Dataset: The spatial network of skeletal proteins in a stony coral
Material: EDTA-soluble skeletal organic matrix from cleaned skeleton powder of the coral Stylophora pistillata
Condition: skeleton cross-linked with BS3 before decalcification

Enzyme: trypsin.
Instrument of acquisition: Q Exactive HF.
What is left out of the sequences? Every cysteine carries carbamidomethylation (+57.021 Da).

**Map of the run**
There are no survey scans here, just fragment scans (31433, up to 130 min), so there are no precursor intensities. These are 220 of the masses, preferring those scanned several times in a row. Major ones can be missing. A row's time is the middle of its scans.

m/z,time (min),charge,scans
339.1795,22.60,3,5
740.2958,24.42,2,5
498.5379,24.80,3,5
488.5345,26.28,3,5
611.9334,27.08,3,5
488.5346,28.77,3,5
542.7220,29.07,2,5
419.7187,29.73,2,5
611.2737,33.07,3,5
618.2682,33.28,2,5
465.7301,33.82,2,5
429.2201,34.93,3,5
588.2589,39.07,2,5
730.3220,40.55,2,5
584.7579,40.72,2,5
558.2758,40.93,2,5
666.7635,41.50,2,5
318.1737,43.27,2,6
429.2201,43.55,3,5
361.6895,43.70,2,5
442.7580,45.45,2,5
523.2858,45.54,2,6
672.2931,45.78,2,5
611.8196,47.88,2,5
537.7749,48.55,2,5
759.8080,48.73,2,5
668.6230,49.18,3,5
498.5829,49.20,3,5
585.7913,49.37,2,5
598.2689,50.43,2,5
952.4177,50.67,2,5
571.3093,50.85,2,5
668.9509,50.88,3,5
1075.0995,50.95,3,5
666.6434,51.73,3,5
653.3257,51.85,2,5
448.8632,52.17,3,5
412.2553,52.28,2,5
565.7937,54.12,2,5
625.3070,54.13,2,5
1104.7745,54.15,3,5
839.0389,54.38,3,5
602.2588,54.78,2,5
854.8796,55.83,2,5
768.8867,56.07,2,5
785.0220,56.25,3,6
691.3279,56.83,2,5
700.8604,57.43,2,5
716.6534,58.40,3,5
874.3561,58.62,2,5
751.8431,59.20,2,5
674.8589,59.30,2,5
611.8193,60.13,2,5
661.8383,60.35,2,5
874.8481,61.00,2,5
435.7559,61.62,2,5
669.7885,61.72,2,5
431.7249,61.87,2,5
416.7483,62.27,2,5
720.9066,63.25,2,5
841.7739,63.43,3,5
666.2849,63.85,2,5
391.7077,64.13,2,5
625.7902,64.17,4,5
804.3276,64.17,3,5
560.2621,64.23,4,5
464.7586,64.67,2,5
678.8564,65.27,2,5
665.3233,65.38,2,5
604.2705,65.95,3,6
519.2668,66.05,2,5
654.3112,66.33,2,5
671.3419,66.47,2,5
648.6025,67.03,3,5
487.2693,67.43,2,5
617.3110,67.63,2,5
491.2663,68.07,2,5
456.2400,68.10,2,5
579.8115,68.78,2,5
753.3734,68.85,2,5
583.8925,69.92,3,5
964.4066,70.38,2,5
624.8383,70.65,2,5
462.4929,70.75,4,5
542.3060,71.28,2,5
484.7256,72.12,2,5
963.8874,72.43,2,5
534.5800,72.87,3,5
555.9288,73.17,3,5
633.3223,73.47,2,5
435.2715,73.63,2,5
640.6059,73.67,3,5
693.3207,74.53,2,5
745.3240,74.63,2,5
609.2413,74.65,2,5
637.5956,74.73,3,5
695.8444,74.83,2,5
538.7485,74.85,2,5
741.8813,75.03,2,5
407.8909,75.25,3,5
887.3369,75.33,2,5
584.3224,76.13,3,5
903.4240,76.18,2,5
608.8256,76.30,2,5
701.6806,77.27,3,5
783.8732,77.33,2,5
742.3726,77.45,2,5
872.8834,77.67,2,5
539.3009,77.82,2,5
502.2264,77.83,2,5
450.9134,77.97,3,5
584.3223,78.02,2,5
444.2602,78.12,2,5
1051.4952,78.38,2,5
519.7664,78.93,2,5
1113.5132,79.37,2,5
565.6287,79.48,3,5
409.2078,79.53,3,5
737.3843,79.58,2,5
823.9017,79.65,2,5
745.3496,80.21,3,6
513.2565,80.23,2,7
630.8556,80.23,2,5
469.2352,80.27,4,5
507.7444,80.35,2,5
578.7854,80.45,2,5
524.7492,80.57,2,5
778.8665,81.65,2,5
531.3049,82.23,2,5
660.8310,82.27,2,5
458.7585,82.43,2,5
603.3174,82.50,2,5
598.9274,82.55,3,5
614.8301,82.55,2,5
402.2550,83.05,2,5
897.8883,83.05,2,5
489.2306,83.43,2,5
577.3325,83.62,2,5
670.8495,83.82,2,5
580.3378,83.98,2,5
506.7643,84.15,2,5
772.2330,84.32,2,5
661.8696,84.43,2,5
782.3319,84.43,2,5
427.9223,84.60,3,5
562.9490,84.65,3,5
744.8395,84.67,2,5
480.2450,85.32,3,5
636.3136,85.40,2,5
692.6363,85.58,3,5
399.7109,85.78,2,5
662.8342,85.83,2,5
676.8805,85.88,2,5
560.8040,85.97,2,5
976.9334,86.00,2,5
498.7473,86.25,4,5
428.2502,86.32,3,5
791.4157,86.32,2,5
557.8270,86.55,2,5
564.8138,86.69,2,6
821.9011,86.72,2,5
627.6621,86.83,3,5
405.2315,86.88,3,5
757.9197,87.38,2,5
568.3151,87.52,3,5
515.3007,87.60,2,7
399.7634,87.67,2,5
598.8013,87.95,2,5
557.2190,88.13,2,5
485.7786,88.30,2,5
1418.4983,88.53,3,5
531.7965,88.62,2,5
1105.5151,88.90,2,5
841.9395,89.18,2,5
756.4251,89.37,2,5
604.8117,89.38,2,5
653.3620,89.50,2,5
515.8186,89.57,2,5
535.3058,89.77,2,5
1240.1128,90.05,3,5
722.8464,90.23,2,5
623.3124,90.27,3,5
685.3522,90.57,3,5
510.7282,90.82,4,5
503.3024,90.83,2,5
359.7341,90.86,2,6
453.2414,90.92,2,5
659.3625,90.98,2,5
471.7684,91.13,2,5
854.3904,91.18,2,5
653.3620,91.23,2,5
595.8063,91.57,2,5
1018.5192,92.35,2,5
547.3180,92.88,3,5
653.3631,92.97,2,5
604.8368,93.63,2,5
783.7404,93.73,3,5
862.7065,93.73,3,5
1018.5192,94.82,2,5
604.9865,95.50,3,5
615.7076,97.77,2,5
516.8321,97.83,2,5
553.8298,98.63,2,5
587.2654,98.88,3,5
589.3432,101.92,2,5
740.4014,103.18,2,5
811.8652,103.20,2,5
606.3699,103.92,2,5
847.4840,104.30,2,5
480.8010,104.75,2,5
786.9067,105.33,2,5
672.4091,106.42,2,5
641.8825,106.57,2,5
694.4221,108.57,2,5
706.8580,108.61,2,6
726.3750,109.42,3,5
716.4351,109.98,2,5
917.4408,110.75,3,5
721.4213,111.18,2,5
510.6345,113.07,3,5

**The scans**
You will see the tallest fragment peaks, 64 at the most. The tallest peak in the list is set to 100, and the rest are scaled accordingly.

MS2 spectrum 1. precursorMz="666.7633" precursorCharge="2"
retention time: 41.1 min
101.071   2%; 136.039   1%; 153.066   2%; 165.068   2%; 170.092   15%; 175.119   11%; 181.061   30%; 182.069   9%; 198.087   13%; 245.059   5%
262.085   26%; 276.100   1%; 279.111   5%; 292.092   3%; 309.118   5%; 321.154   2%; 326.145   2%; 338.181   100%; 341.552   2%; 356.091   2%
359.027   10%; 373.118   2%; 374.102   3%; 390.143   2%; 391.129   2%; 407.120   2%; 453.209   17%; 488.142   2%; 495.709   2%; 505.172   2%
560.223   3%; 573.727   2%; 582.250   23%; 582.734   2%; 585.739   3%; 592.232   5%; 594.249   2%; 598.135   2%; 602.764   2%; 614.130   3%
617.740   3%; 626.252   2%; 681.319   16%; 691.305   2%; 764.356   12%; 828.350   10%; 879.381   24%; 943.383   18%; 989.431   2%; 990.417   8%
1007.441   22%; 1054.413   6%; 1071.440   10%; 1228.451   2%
Proposed sequence: NM[Oxidation]QDM[Oxidation]VEDYR, 0.99
Source protein: Keratin, type II cytoskeletal 1 (KRT1, P04264, Homo sapiens) (or a close relative), a common contaminant
Matched peaks:
- 175.12: y1 +R
- 338.18: y2 +Y
- 453.21: y3 +D
- 582.25: y4 +E
- 681.32: y5 +V
- 828.35: y6 +M[Oxidation]
- 943.38: y7 +D
- 1071.44: y8 +Q
- 262.09: b2 +NM[Oxidation]
- 390.14: b3 +Q
- 505.17: b4 +D
- 321.15: y2-NH3
- 764.36: y6-CH4SO
- 879.38: y7-CH4SO
- 1007.44: y8-CH4SO
- 1054.41: y8-NH3
- 198.09: b2-CH4SO
- 245.06: b2-NH3
- 326.15: b3-CH4SO
- 373.12: b3-NH3
- 488.14: b4-NH3
- 276.10: int M[Oxidation]Q
- 391.13: int M[Oxidation]QD
- 101.07: Q immonium

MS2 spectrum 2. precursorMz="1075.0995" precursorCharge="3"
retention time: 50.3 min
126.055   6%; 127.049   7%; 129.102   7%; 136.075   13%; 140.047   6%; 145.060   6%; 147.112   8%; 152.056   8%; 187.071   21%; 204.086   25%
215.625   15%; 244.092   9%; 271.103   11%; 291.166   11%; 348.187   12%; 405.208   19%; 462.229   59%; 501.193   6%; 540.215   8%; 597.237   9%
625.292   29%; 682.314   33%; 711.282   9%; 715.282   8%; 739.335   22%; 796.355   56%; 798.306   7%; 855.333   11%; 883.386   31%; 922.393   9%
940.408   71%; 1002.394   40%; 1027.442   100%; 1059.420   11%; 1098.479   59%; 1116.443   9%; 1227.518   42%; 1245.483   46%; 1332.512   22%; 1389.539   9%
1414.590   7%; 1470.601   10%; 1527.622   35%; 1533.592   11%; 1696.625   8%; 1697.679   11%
Proposed sequence: GGSGGSHGGGSGFGGESGGSYGGGEEASGSGGGYGGGSGK, 0.99
Source protein: Keratin, type I cytoskeletal 9 (KRT9, P35527, Homo sapiens) (or a close relative), a common contaminant
Matched peaks:
- 147.11: y1 +K
- 291.17: y3 +SG
- 348.19: y4 +G
- 405.21: y5 +G
- 462.23: y6 +G
- 625.29: y7 +Y
- 682.31: y8 +G
- 739.34: y9 +G
- 796.36: y10 +G
- 883.39: y11 +S
- 940.41: y12 +G
- 1027.44: y13 +S
- 1098.48: y14 +A
- 1227.52: y15 +E
- 1470.60: y18 +GGE
- 1527.62: y19 +G
- 540.22: b7
- 597.24: b8 +G
- 711.28: b10 +GG
- 798.31: b11 +S
- 855.33: b12 +G
- 1002.39: b13 +F
- 1059.42: b14 +G
- 1116.44: b15 +G
- 1245.48: b16 +E
- 1332.51: b17 +S
- 1389.54: b18 +G
- 1533.59: b20 +GS
- 129.10: y1-H2O
- 922.39: y12-H2O
- 127.05: int GS-H2O
- 145.06: int GS
- 187.07: int GE
- 244.09: int GGE
- 136.08: Y immonium

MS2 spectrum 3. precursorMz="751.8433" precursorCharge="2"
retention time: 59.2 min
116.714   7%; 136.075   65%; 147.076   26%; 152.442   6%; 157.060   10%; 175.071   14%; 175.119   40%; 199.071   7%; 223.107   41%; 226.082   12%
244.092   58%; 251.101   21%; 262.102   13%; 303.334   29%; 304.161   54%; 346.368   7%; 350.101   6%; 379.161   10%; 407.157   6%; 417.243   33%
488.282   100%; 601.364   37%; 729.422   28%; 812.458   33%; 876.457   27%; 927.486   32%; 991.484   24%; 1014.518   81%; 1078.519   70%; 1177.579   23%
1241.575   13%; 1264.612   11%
Proposed sequence: SSSYSDM[Oxidation]QIAIER, 0.99
Source protein: Putative G-protein coupled receptor 112 (GPR112, A0A2B4RNY0)
Matched peaks:
- 175.12: y1 +R
- 304.16: y2 +E
- 417.24: y3 +I
- 488.28: y4 +A
- 601.36: y5 +I
- 729.42: y6 +Q
- 876.46: y7 +M[Oxidation]
- 991.48: y8 +D
- 1078.52: y9 +S
- 1241.58: y10 +Y
- 175.07: b2 +SS
- 262.10: b3 +S
- 812.46: y7-CH4SO
- 927.49: y8-CH4SO
- 1014.52: y9-CH4SO
- 1177.58: y10-CH4SO
- 1264.61: y11-CH4SO
- 157.06: b2-H2O
- 244.09: b3-H2O
- 407.16: b4-H2O
- 147.08: a2
- 223.11: int SY-CO
- 251.10: int SY
- 350.10: int SDM[Oxidation]
- 136.08: Y immonium

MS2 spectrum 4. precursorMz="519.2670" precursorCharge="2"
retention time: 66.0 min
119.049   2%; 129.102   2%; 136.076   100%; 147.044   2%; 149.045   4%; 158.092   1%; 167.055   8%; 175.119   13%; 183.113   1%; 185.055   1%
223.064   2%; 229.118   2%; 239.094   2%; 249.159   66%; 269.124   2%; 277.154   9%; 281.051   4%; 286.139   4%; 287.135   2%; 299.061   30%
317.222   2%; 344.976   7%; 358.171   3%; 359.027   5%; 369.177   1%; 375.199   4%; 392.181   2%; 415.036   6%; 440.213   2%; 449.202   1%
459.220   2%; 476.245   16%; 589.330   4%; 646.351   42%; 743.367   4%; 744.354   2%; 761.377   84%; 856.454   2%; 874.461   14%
Proposed sequence: YLDGLTAER, 0.99
Source protein: Keratin, type II cytoskeletal 2 epidermal (KRT2, P35908, Homo sapiens) (or a close relative), a common contaminant
Matched peaks:
- 175.12: y1 +R
- 375.20: y3 +AE
- 476.25: y4 +T
- 589.33: y5 +L
- 646.35: y6 +G
- 761.38: y7 +D
- 874.46: y8 +L
- 277.15: b2 +YL
- 392.18: b3 +D
- 449.20: b4 +G
- 158.09: y1-NH3
- 287.14: y2-NH3
- 358.17: y3-NH3
- 459.22: y4-NH3
- 743.37: y7-H2O
- 744.35: y7-NH3
- 856.45: y8-H2O
- 249.16: a2
- 229.12: int LD
- 286.14: int LDG
- 136.08: Y immonium

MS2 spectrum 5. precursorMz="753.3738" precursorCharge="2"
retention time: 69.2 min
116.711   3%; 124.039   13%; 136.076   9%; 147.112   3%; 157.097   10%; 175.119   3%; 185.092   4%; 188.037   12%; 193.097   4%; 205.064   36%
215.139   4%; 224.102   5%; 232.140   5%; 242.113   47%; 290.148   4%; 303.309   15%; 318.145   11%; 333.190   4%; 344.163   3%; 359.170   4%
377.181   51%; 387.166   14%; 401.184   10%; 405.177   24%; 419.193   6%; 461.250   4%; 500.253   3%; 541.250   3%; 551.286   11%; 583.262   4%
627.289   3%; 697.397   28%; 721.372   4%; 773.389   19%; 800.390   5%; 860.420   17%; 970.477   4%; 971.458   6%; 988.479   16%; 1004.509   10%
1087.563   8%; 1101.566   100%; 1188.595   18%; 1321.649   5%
Proposed sequence: GM[Oxidation]ITVQSPNTQWK, 0.99
Source protein: MAM and LDL-receptor class A domain-containing protein 1 (MALRD1, A0A2B4S394)
Matched peaks:
- 147.11: y1 +K
- 333.19: y2 +W
- 461.25: y3 +Q
- 773.39: y6 +PNT
- 860.42: y7 +S
- 988.48: y8 +Q
- 1188.60: y10 +TV
- 205.06: b2 +GM[Oxidation]
- 318.15: b3 +I
- 419.19: b4 +T
- 970.48: y8-H2O
- 971.46: y8-NH3
- 401.18: b4-H2O
- 500.25: b5-H2O
- 290.15: a3
- 721.37: precursor-CH4SO++
- 627.29: int PNTQW

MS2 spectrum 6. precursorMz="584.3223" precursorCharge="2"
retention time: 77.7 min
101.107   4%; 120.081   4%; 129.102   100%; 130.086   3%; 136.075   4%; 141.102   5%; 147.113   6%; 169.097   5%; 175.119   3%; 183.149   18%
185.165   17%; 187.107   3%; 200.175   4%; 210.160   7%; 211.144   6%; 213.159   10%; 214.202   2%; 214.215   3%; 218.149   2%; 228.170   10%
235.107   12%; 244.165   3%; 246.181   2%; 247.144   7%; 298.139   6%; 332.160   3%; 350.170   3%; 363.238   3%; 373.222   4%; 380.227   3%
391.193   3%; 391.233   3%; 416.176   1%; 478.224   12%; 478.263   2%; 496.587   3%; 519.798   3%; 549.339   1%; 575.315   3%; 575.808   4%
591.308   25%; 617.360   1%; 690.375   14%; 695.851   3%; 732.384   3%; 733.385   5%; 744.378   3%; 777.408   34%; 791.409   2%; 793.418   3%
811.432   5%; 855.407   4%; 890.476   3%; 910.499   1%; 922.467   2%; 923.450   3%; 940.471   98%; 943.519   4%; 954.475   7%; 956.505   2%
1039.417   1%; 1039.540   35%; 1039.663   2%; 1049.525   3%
Proposed sequence: KVYSVLSSRE, 0.99
Source protein: carbonic anhydrase (CA2, C0IX24)
Matched peaks:
- 391.19: y3 +SRE
- 478.22: y4 +S
- 591.31: y5 +L
- 690.38: y6 +V
- 777.41: y7 +S
- 940.47: y8 +Y
- 1039.54: y9 +V
- 228.17: b2 +KV
- 391.23: b3 +Y
- 478.26: b4 +S
- 922.47: y8-H2O
- 923.45: y8-NH3
- 210.16: b2-H2O
- 211.14: b2-NH3
- 373.22: b3-H2O
- 380.23: b7-H2O++
- 101.11: a1
- 200.18: a2
- 363.24: a3
- 575.32: precursor-H2O++
- 575.81: precursor-NH3++
- 169.10: int SV-H2O
- 185.17: int VL-CO
- 187.11: int SV
- 213.16: int VL
- 332.16: int VYS-H2O
- 350.17: int VYS
- 136.08: Y immonium

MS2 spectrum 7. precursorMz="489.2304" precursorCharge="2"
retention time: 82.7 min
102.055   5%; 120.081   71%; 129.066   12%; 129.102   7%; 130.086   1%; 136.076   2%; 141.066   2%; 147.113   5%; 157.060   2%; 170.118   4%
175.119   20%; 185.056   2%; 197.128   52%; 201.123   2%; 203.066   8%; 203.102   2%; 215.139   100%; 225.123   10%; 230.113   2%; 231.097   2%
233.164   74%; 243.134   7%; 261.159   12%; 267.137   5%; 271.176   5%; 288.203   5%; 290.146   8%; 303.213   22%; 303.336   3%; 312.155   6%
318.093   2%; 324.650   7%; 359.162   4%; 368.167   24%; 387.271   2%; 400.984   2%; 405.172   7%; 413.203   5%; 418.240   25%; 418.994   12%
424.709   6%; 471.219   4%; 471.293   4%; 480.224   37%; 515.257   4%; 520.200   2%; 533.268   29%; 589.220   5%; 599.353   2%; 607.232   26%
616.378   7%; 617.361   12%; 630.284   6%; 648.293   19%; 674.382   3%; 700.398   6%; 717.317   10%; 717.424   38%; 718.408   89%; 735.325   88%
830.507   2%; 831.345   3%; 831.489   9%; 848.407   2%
Proposed sequence: EISDDDRK, 0.99
Source protein: Uncharacterized protein (AWC38_SpisGene4534, A0A2B4SQ90)
Matched peaks:
- 147.11: y1 +K
- 303.21: y2 +R
- 418.24: y3 +D
- 533.27: y4 +D
- 267.14: y4++
- 648.29: y5 +D
- 324.65: y5++
- 735.33: y6 +S
- 368.17: y6++
- 848.41: y7 +I
- 424.71: y7++
- 243.13: b2 +EI
- 831.35: b7
- 129.10: y1-H2O
- 130.09: y1-NH3
- 515.26: y4-H2O
- 630.28: y5-H2O
- 717.32: y6-H2O
- 359.16: y6-H2O++
- 225.12: b2-H2O
- 312.16: b3-H2O
- 102.06: a1
- 215.14: a2
- 480.22: precursor-H2O++
- 185.06: int SD-H2O
- 201.12: int IS
- 203.07: int SD
- 318.09: int SDD

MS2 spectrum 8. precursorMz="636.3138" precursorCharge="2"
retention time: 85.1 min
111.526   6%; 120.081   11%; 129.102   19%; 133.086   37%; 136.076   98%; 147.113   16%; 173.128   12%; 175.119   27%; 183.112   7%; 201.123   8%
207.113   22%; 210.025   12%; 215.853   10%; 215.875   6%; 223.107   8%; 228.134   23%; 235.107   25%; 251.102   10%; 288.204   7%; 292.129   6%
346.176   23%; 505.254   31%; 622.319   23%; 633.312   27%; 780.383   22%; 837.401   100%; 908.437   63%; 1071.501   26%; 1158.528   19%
Proposed sequence: ISYAGFQGCIR, 0.99
Source protein: Protocadherin Fat 4 (FAT4, A0A2B4T2G2)
Matched peaks:
- 175.12: y1 +R
- 288.20: y2 +I
- 505.25: y4 +GC
- 633.31: y5 +Q
- 780.38: y6 +F
- 837.40: y7 +G
- 908.44: y8 +A
- 1071.50: y9 +Y
- 1158.53: y10 +S
- 201.12: b2 +IS
- 183.11: b2-H2O
- 346.18: b3-H2O
- 173.13: a2
- 207.11: int YA-CO
- 223.11: int SY-CO
- 235.11: int YA
- 251.10: int SY
- 292.13: int YAG
- 120.08: F immonium
- 136.08: Y immonium

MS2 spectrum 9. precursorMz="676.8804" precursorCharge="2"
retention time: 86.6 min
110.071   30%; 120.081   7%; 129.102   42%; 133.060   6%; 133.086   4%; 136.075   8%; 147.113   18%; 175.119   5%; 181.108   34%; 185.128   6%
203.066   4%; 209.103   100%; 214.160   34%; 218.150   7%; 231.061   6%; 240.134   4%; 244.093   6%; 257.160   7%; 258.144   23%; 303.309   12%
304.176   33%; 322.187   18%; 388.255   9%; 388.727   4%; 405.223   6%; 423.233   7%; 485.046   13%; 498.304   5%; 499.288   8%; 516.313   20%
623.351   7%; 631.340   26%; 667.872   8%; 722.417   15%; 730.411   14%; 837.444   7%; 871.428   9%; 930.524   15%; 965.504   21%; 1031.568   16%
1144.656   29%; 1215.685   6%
Proposed sequence: HALTSLVN[Deamidated]QIQK, 0.99
Source protein: Uncharacterized protein (AWC38_SpisGene4292, A0A2B4SPA7)
Matched peaks:
- 147.11: y1 +K
- 388.26: y3 +IQ
- 516.31: y4 +Q
- 631.34: y5 +N[Deamidated]
- 730.41: y6 +V
- 930.52: y8 +SL
- 1031.57: y9 +T
- 1144.66: y10 +L
- 1215.69: y11 +A
- 209.10: b2 +HA
- 322.19: b3 +L
- 423.23: b4 +T
- 623.35: b6 +SL
- 722.42: b7 +V
- 837.44: b8 +N[Deamidated]
- 965.50: b9 +Q
- 129.10: y1-H2O
- 257.16: y2-H2O
- 258.14: y2-NH3
- 498.30: y4-H2O
- 499.29: y4-NH3
- 304.18: b3-H2O
- 405.22: b4-H2O
- 181.11: a2
- 667.87: precursor-H2O++
- 185.13: int AL
- 244.09: int N[Deamidated]Q
- 110.07: H immonium

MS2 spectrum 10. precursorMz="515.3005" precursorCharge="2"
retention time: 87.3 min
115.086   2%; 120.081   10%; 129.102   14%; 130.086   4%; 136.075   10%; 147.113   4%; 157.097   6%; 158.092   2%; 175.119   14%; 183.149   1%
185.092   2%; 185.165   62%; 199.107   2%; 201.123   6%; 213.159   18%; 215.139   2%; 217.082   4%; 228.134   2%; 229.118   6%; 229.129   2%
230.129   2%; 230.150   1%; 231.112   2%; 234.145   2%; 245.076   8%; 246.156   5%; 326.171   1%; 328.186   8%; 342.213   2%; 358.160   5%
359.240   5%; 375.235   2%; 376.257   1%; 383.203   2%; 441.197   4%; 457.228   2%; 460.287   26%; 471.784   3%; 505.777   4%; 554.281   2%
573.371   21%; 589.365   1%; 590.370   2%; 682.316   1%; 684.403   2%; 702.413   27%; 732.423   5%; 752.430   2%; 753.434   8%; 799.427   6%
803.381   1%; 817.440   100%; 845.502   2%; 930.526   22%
Proposed sequence: VLDELTLAR, 0.99
Source protein: Keratin, type I cytoskeletal 14 (KRT14, P02533, Homo sapiens) (or a close relative), a common contaminant
Matched peaks:
- 175.12: y1 +R
- 246.16: y2 +A
- 359.24: y3 +L
- 460.29: y4 +T
- 573.37: y5 +L
- 702.41: y6 +E
- 817.44: y7 +D
- 930.53: y8 +L
- 213.16: b2 +VL
- 328.19: b3 +D
- 457.23: b4 +E
- 158.09: y1-NH3
- 229.13: y2-NH3
- 342.21: y3-NH3
- 684.40: y6-H2O
- 799.43: y7-H2O
- 185.17: a2
- 201.12: int LD-CO
- 215.14: int LT
- 217.08: int DE-CO
- 229.12: int LD
- 245.08: int DE
- 358.16: int LDE

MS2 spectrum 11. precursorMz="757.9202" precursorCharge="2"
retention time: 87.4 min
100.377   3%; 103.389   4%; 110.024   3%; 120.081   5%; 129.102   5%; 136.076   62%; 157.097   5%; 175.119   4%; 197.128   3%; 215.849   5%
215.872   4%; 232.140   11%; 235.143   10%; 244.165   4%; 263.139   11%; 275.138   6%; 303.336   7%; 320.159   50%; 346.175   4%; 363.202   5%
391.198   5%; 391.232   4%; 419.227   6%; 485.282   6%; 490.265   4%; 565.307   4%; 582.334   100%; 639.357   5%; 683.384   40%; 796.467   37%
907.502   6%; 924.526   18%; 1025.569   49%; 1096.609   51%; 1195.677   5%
Proposed sequence: GVYVATQLTPGPVGR, 0.99
Source protein: Sortilin-related receptor (SORL1, A0A2B4RNG0)
Matched peaks:
- 175.12: y1 +R
- 232.14: y2 +G
- 485.28: y5 +GPV
- 582.33: y6 +P
- 683.38: y7 +T
- 796.47: y8 +L
- 924.53: y9 +Q
- 1025.57: y10 +T
- 1096.61: y11 +A
- 1195.68: y12 +V
- 157.10: b2 +GV
- 320.16: b3 +Y
- 419.23: b4 +V
- 490.27: b5 +A
- 565.31: y6-NH3
- 907.50: y9-NH3
- 129.10: a2
- 391.23: a4
- 197.13: int PV
- 235.14: int VY-CO
- 263.14: int VY
- 136.08: Y immonium

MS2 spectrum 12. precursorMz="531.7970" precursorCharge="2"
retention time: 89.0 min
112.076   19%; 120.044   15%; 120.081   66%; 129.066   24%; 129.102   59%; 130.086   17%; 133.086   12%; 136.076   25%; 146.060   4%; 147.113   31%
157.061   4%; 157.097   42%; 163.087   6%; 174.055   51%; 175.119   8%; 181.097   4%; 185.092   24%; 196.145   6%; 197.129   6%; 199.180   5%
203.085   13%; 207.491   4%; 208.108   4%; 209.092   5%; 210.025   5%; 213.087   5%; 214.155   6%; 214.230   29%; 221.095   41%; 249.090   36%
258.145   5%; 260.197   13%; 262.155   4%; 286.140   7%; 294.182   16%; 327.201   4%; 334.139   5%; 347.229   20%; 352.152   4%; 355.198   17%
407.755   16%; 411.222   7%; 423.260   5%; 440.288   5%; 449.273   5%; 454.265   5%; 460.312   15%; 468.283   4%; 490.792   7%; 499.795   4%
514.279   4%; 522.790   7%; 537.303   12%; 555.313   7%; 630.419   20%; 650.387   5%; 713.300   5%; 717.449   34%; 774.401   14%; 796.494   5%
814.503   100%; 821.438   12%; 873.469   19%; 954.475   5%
Proposed sequence: M[Oxidation]TPSGLLSLK, 0.99
Source protein: Apolipophorin (2, A0A2B4RUI0)
Matched peaks:
- 147.11: y1 +K
- 260.20: y2 +L
- 347.23: y3 +S
- 460.31: y4 +L
- 630.42: y6 +GL
- 717.45: y7 +S
- 814.50: y8 +P
- 407.76: y8++
- 249.09: b2 +M[Oxidation]T
- 129.10: y1-H2O
- 130.09: y1-NH3
- 796.49: y8-H2O
- 449.27: y9-H2O++
- 185.09: b2-CH4SO
- 221.10: a2
- 499.80: precursor-CH4SO++
- 522.79: precursor-H2O++
- 258.15: int SGL
- 286.14: int TPS
- 355.20: int PSGL
- 468.28: int PSGLL
- 555.31: int PSGLLS

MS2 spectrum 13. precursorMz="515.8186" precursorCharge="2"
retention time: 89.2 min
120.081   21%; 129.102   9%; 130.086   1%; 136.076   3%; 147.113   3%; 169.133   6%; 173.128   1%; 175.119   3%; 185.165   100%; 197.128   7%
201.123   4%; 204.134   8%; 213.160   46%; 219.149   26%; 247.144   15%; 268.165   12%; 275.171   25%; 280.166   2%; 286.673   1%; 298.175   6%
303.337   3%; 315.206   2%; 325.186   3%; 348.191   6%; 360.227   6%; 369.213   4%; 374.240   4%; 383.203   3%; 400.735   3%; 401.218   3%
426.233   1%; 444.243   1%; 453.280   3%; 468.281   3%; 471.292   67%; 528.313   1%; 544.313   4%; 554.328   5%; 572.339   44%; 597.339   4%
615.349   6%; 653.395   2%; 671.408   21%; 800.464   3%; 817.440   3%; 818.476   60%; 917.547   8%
Proposed sequence: IVFVTPVAGK, 0.99
Source protein: a variant or close relative of Vitellogenin (AWC38_SpisGene2954, A0A2B4SSW5)
Matched peaks:
- 147.11: y1 +K
- 204.13: y2 +G
- 275.17: y3 +A
- 374.24: y4 +V
- 471.29: y5 +P
- 572.34: y6 +T
- 286.67: y6++
- 671.41: y7 +V
- 818.48: y8 +F
- 917.55: y9 +V
- 213.16: b2 +IV
- 360.23: b3 +F
- 129.10: y1-H2O
- 130.09: y1-NH3
- 554.33: y6-H2O
- 653.40: y7-H2O
- 800.46: y8-H2O
- 400.74: y8-H2O++
- 185.17: a2
- 169.13: int PV-CO
- 173.13: int VT-CO
- 197.13: int PV
- 201.12: int VT
- 219.15: int VF-CO
- 247.14: int VF
- 268.17: int PVA
- 280.17: int VTP-H2O
- 298.18: int VTP
- 325.19: int PVAG
- 348.19: int FVT
- 369.21: int TPVA
- 120.08: F immonium

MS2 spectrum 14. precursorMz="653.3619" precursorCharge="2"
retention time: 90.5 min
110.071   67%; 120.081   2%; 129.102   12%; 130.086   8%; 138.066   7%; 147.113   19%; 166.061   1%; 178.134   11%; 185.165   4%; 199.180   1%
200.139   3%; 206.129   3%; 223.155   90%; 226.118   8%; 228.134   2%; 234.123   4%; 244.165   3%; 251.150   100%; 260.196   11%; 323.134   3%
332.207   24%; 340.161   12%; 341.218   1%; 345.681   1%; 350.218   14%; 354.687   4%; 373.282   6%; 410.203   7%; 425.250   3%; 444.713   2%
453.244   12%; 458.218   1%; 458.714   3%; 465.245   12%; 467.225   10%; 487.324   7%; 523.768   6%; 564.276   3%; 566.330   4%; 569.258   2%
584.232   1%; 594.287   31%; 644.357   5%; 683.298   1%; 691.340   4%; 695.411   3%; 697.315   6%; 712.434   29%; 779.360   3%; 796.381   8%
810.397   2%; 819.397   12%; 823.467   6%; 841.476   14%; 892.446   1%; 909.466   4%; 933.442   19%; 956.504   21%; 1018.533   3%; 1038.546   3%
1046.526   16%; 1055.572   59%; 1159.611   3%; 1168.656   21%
Proposed sequence: HLVDEPQNLIK, 0.99
Source protein: Albumin (ALB, P02769, Bos taurus), a common contaminant
Matched peaks:
- 147.11: y1 +K
- 260.20: y2 +I
- 373.28: y3 +L
- 487.32: y4 +N
- 712.43: y6 +PQ
- 841.48: y7 +E
- 956.50: y8 +D
- 1055.57: y9 +V
- 1168.66: y10 +L
- 251.15: b2 +HL
- 350.22: b3 +V
- 465.25: b4 +D
- 594.29: b5 +E
- 691.34: b6 +P
- 819.40: b7 +Q
- 410.20: b7++
- 933.44: b8 +N
- 467.23: b8++
- 1046.53: b9 +L
- 523.77: b9++
- 1159.61: b10 +I
- 129.10: y1-H2O
- 130.09: y1-NH3
- 695.41: y6-NH3
- 823.47: y7-H2O
- 1038.55: y9-NH3
- 332.21: b3-H2O
- 458.22: b8-H2O++
- 458.71: b8-NH3++
- 223.16: a2
- 1018.53: a9
- 644.36: precursor-H2O++
- 200.14: int NL-CO
- 226.12: int PQ
- 228.13: int NL
- 340.16: int PQN
- 341.22: int NLI
- 453.24: int PQNL
- 566.33: int PQNLI
- 110.07: H immonium

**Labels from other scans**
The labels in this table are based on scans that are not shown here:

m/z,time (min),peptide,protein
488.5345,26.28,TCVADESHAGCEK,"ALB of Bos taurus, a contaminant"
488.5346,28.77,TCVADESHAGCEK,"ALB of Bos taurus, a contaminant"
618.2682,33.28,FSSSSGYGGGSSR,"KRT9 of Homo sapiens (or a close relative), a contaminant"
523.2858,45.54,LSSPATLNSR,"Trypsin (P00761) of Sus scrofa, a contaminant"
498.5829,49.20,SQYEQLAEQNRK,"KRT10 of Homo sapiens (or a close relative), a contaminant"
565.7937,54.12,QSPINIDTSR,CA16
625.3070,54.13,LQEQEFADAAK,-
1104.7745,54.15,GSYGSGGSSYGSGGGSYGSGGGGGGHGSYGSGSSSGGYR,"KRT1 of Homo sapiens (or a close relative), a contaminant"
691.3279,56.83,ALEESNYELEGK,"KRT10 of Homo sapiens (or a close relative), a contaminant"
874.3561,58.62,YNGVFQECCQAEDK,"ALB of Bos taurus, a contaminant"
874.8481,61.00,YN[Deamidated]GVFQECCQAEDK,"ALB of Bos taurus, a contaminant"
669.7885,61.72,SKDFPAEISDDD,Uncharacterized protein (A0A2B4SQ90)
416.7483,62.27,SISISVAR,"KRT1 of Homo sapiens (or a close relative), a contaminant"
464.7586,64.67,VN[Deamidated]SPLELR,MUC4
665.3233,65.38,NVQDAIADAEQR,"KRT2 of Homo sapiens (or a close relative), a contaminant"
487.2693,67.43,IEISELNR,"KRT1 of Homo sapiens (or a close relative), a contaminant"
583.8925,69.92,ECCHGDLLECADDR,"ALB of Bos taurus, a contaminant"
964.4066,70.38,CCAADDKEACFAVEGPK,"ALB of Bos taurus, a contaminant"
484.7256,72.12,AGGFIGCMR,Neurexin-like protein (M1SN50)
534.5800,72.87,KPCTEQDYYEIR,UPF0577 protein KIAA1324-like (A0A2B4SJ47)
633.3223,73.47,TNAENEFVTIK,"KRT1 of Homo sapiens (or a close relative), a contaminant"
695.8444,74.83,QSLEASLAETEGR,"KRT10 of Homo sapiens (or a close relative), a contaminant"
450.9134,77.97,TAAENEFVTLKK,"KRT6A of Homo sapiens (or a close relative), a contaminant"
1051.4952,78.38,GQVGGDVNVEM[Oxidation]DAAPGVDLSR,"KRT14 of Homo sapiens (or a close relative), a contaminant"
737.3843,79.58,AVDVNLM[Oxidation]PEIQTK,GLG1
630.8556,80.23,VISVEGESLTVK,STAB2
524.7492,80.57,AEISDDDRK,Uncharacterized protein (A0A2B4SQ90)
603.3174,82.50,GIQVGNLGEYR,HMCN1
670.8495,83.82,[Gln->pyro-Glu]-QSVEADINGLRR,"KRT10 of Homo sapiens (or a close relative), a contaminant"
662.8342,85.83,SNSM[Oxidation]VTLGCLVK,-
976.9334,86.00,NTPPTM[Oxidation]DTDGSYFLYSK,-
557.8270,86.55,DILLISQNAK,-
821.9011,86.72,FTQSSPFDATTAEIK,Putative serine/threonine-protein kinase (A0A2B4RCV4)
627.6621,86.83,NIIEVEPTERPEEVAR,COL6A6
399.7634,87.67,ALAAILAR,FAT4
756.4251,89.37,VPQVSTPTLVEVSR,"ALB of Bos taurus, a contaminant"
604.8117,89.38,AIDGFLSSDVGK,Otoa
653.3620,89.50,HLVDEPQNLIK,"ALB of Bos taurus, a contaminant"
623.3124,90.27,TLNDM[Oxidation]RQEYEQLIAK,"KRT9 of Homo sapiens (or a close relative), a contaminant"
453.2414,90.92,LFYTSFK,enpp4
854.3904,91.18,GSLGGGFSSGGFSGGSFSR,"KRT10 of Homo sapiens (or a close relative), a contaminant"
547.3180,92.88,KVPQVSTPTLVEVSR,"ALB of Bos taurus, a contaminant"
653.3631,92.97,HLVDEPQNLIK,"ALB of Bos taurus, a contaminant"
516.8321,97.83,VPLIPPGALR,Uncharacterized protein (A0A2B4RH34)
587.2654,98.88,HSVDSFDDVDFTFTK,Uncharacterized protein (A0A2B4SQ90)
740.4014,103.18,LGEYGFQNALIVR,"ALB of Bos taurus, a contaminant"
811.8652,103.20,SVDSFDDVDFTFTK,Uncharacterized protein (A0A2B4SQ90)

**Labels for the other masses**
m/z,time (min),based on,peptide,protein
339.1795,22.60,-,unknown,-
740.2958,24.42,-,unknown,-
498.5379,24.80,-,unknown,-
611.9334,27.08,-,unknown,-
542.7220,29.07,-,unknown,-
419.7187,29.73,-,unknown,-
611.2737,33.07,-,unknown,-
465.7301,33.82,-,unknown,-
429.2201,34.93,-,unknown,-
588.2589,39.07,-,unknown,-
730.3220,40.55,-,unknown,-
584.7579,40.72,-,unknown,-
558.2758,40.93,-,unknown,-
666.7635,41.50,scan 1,NM[Oxidation]QDM[Oxidation]VEDYR,"KRT1 of Homo sapiens (or a close relative), a contaminant"
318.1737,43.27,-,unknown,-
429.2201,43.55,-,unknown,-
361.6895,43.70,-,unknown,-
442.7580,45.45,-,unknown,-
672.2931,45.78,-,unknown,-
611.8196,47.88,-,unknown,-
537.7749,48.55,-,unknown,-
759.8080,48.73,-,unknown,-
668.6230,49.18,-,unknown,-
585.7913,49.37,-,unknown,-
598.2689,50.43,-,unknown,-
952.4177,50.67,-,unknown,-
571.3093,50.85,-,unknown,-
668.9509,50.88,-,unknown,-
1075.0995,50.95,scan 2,GGSGGSHGGGSGFGGESGGSYGGGEEASGSGGGYGGGSGK,"KRT9 of Homo sapiens (or a close relative), a contaminant"
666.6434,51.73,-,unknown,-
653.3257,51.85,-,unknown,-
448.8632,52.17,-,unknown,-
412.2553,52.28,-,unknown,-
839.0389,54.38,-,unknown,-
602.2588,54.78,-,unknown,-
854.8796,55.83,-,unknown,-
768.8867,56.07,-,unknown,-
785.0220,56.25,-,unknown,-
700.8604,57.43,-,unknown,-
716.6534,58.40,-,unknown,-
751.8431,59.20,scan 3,SSSYSDM[Oxidation]QIAIER,GPR112
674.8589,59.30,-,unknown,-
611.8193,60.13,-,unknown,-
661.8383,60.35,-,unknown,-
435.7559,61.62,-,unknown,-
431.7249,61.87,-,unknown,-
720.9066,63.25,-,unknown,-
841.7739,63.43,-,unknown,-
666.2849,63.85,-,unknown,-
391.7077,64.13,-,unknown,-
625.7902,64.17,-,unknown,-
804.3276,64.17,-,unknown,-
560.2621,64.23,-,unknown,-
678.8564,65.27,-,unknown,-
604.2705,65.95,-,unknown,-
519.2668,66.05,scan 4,YLDGLTAER,"KRT2 of Homo sapiens (or a close relative), a contaminant"
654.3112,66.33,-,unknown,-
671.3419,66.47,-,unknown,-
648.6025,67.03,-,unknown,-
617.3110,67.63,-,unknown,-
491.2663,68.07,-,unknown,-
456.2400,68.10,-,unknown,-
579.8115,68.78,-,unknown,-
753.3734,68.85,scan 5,GM[Oxidation]ITVQSPNTQWK,MALRD1
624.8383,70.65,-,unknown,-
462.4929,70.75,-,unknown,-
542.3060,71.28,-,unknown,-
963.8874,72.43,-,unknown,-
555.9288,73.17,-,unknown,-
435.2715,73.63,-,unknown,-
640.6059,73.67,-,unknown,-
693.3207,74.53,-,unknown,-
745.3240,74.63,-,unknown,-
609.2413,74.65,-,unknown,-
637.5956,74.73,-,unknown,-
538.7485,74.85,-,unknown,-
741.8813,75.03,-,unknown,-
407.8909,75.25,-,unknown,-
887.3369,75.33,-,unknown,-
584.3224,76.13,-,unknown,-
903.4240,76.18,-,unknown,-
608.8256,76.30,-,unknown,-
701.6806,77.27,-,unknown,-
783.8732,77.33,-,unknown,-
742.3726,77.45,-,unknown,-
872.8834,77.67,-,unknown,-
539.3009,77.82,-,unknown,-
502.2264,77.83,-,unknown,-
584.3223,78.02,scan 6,KVYSVLSSRE,CA2
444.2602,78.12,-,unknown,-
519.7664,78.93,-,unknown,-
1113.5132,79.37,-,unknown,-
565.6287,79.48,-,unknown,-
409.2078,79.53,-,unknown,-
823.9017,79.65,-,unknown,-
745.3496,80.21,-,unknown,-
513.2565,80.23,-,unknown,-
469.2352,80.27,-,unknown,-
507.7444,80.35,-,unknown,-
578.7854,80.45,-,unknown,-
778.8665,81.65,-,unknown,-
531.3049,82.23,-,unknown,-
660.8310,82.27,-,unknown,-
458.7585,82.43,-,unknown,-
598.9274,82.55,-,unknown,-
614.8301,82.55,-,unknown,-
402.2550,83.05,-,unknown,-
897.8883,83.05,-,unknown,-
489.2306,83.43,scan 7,EISDDDRK,Uncharacterized protein (A0A2B4SQ90)
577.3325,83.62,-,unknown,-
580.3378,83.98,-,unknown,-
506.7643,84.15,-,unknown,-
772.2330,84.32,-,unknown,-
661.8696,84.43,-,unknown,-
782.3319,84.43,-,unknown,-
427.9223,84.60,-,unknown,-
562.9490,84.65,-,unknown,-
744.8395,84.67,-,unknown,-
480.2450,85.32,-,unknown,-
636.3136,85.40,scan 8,ISYAGFQGCIR,FAT4
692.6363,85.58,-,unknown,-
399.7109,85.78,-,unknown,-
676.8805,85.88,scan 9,HALTSLVN[Deamidated]QIQK,Uncharacterized protein (A0A2B4SPA7)
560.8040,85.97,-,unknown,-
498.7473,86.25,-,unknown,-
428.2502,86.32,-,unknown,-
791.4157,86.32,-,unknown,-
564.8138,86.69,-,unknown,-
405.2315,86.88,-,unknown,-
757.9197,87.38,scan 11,GVYVATQLTPGPVGR,SORL1
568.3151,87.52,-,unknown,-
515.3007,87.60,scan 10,VLDELTLAR,"KRT14 of Homo sapiens (or a close relative), a contaminant"
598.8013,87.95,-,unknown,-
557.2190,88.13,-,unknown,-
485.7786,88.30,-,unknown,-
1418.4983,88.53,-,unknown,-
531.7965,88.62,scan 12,M[Oxidation]TPSGLLSLK,Apolipophorin (A0A2B4RUI0)
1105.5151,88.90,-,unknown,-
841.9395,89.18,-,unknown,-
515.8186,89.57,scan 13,IVFVTPVAGK,a variant or close relative of Vitellogenin (A0A2B4SSW5)
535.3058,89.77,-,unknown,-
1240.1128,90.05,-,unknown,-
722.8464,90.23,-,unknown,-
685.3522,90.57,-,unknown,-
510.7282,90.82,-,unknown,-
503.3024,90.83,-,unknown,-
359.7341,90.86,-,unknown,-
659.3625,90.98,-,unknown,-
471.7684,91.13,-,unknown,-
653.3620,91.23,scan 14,HLVDEPQNLIK,"ALB of Bos taurus, a contaminant"
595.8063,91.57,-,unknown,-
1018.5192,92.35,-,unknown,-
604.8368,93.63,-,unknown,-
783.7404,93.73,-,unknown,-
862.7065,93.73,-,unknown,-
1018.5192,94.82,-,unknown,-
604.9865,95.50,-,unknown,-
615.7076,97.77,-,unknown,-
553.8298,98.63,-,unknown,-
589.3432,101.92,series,"probably a PEG-type polymer or detergent, one of a series with steps of C2H4O",-
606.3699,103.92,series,"probably a PEG-type polymer or detergent, one of a series with steps of C2H4O",-
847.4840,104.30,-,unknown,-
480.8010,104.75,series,"probably a PEG-type polymer or detergent, one of a series with steps of C2H4O",-
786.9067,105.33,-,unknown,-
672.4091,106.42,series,"probably a PEG-type polymer or detergent, one of a series with steps of C2H4O",-
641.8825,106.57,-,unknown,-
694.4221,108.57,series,"probably a PEG-type polymer or detergent, one of a series with steps of C2H4O",-
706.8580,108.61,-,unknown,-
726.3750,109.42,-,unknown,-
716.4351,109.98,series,"probably a PEG-type polymer or detergent, one of a series with steps of C2H4O",-
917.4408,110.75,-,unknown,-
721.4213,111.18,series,"probably a PEG-type polymer or detergent, one of a series with steps of C2H4O",-
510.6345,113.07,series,"probably a PEG-type polymer or detergent, one of a series with steps of C2H4O",-

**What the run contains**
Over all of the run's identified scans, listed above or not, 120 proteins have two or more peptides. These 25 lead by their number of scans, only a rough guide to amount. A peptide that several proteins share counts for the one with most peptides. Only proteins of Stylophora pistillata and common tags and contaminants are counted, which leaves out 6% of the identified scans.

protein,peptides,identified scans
"Albumin (ALB, P02769, Bos taurus), a common contaminant",63,532
"Uncharacterized protein (AWC38_SpisGene4534, A0A2B4SQ90)",40,468
"Hemicentin-1 (HMCN1, A0A2B4SKM3)",45,265
"Keratin, type II cytoskeletal 1 (KRT1, P04264, Homo sapiens), a common contaminant",41,218
"carbonic anhydrase (CA2, C0IX24)",21,205
"Protocadherin Fat 4 (FAT4, A0A2B4T2G2)",60,190
"Keratin, type I cytoskeletal 10 (KRT10, P13645, Homo sapiens), a common contaminant",28,166
"MAM and LDL-receptor class A domain-containing protein 1 (MALRD1, A0A2B4S394)",59,136
"Keratin, type I cytoskeletal 9 (KRT9, P35527, Homo sapiens), a common contaminant",21,120
"Vitellogenin (AWC38_SpisGene2954, A0A2B4SSW5)",26,119
"Keratin, type II cytoskeletal 2 epidermal (KRT2, P35908, Homo sapiens), a common contaminant",27,87
"Mucin-4 (MUC4, A0A2B4RR96)",15,86
"Hemicentin-like protein (g11674, M1HHN9)",4,78
"Matrilin-3 (MATN3, A0A2B4SV97)",8,72
"Trypsin (P00761, Sus scrofa), a common contaminant",7,68
"Contactin-associated protein-like 2 (Cntnap2, A0A2B4SVV2)",16,67
"Collagen alpha-6(VI) chain (COL6A6, A0A2B4SLF6)",15,65
"Uncharacterized protein (AWC38_SpisGene4292, A0A2B4SPA7)",16,57
Thrombospondin-like protein (M1TA62),5,53
"Keratin, type II cytoskeletal 5 (KRT5, P13647, Homo sapiens), a common contaminant",16,39
"UPF0577 protein KIAA1324-like (AWC38_SpisGene5271, A0A2B4SJ47)",11,39
"Frizzled-4 (Fzd4, A0A2B4SXW0)",11,35
Zona pellucida-like protein (M1SUP2),3,32
"Disintegrin and metalloproteinase domain-containing protein 9 (ADAM9, A0A2B4RAW4)",10,30
"Hemicentin-1 (HMCN1, A0A2B4S520)",6,30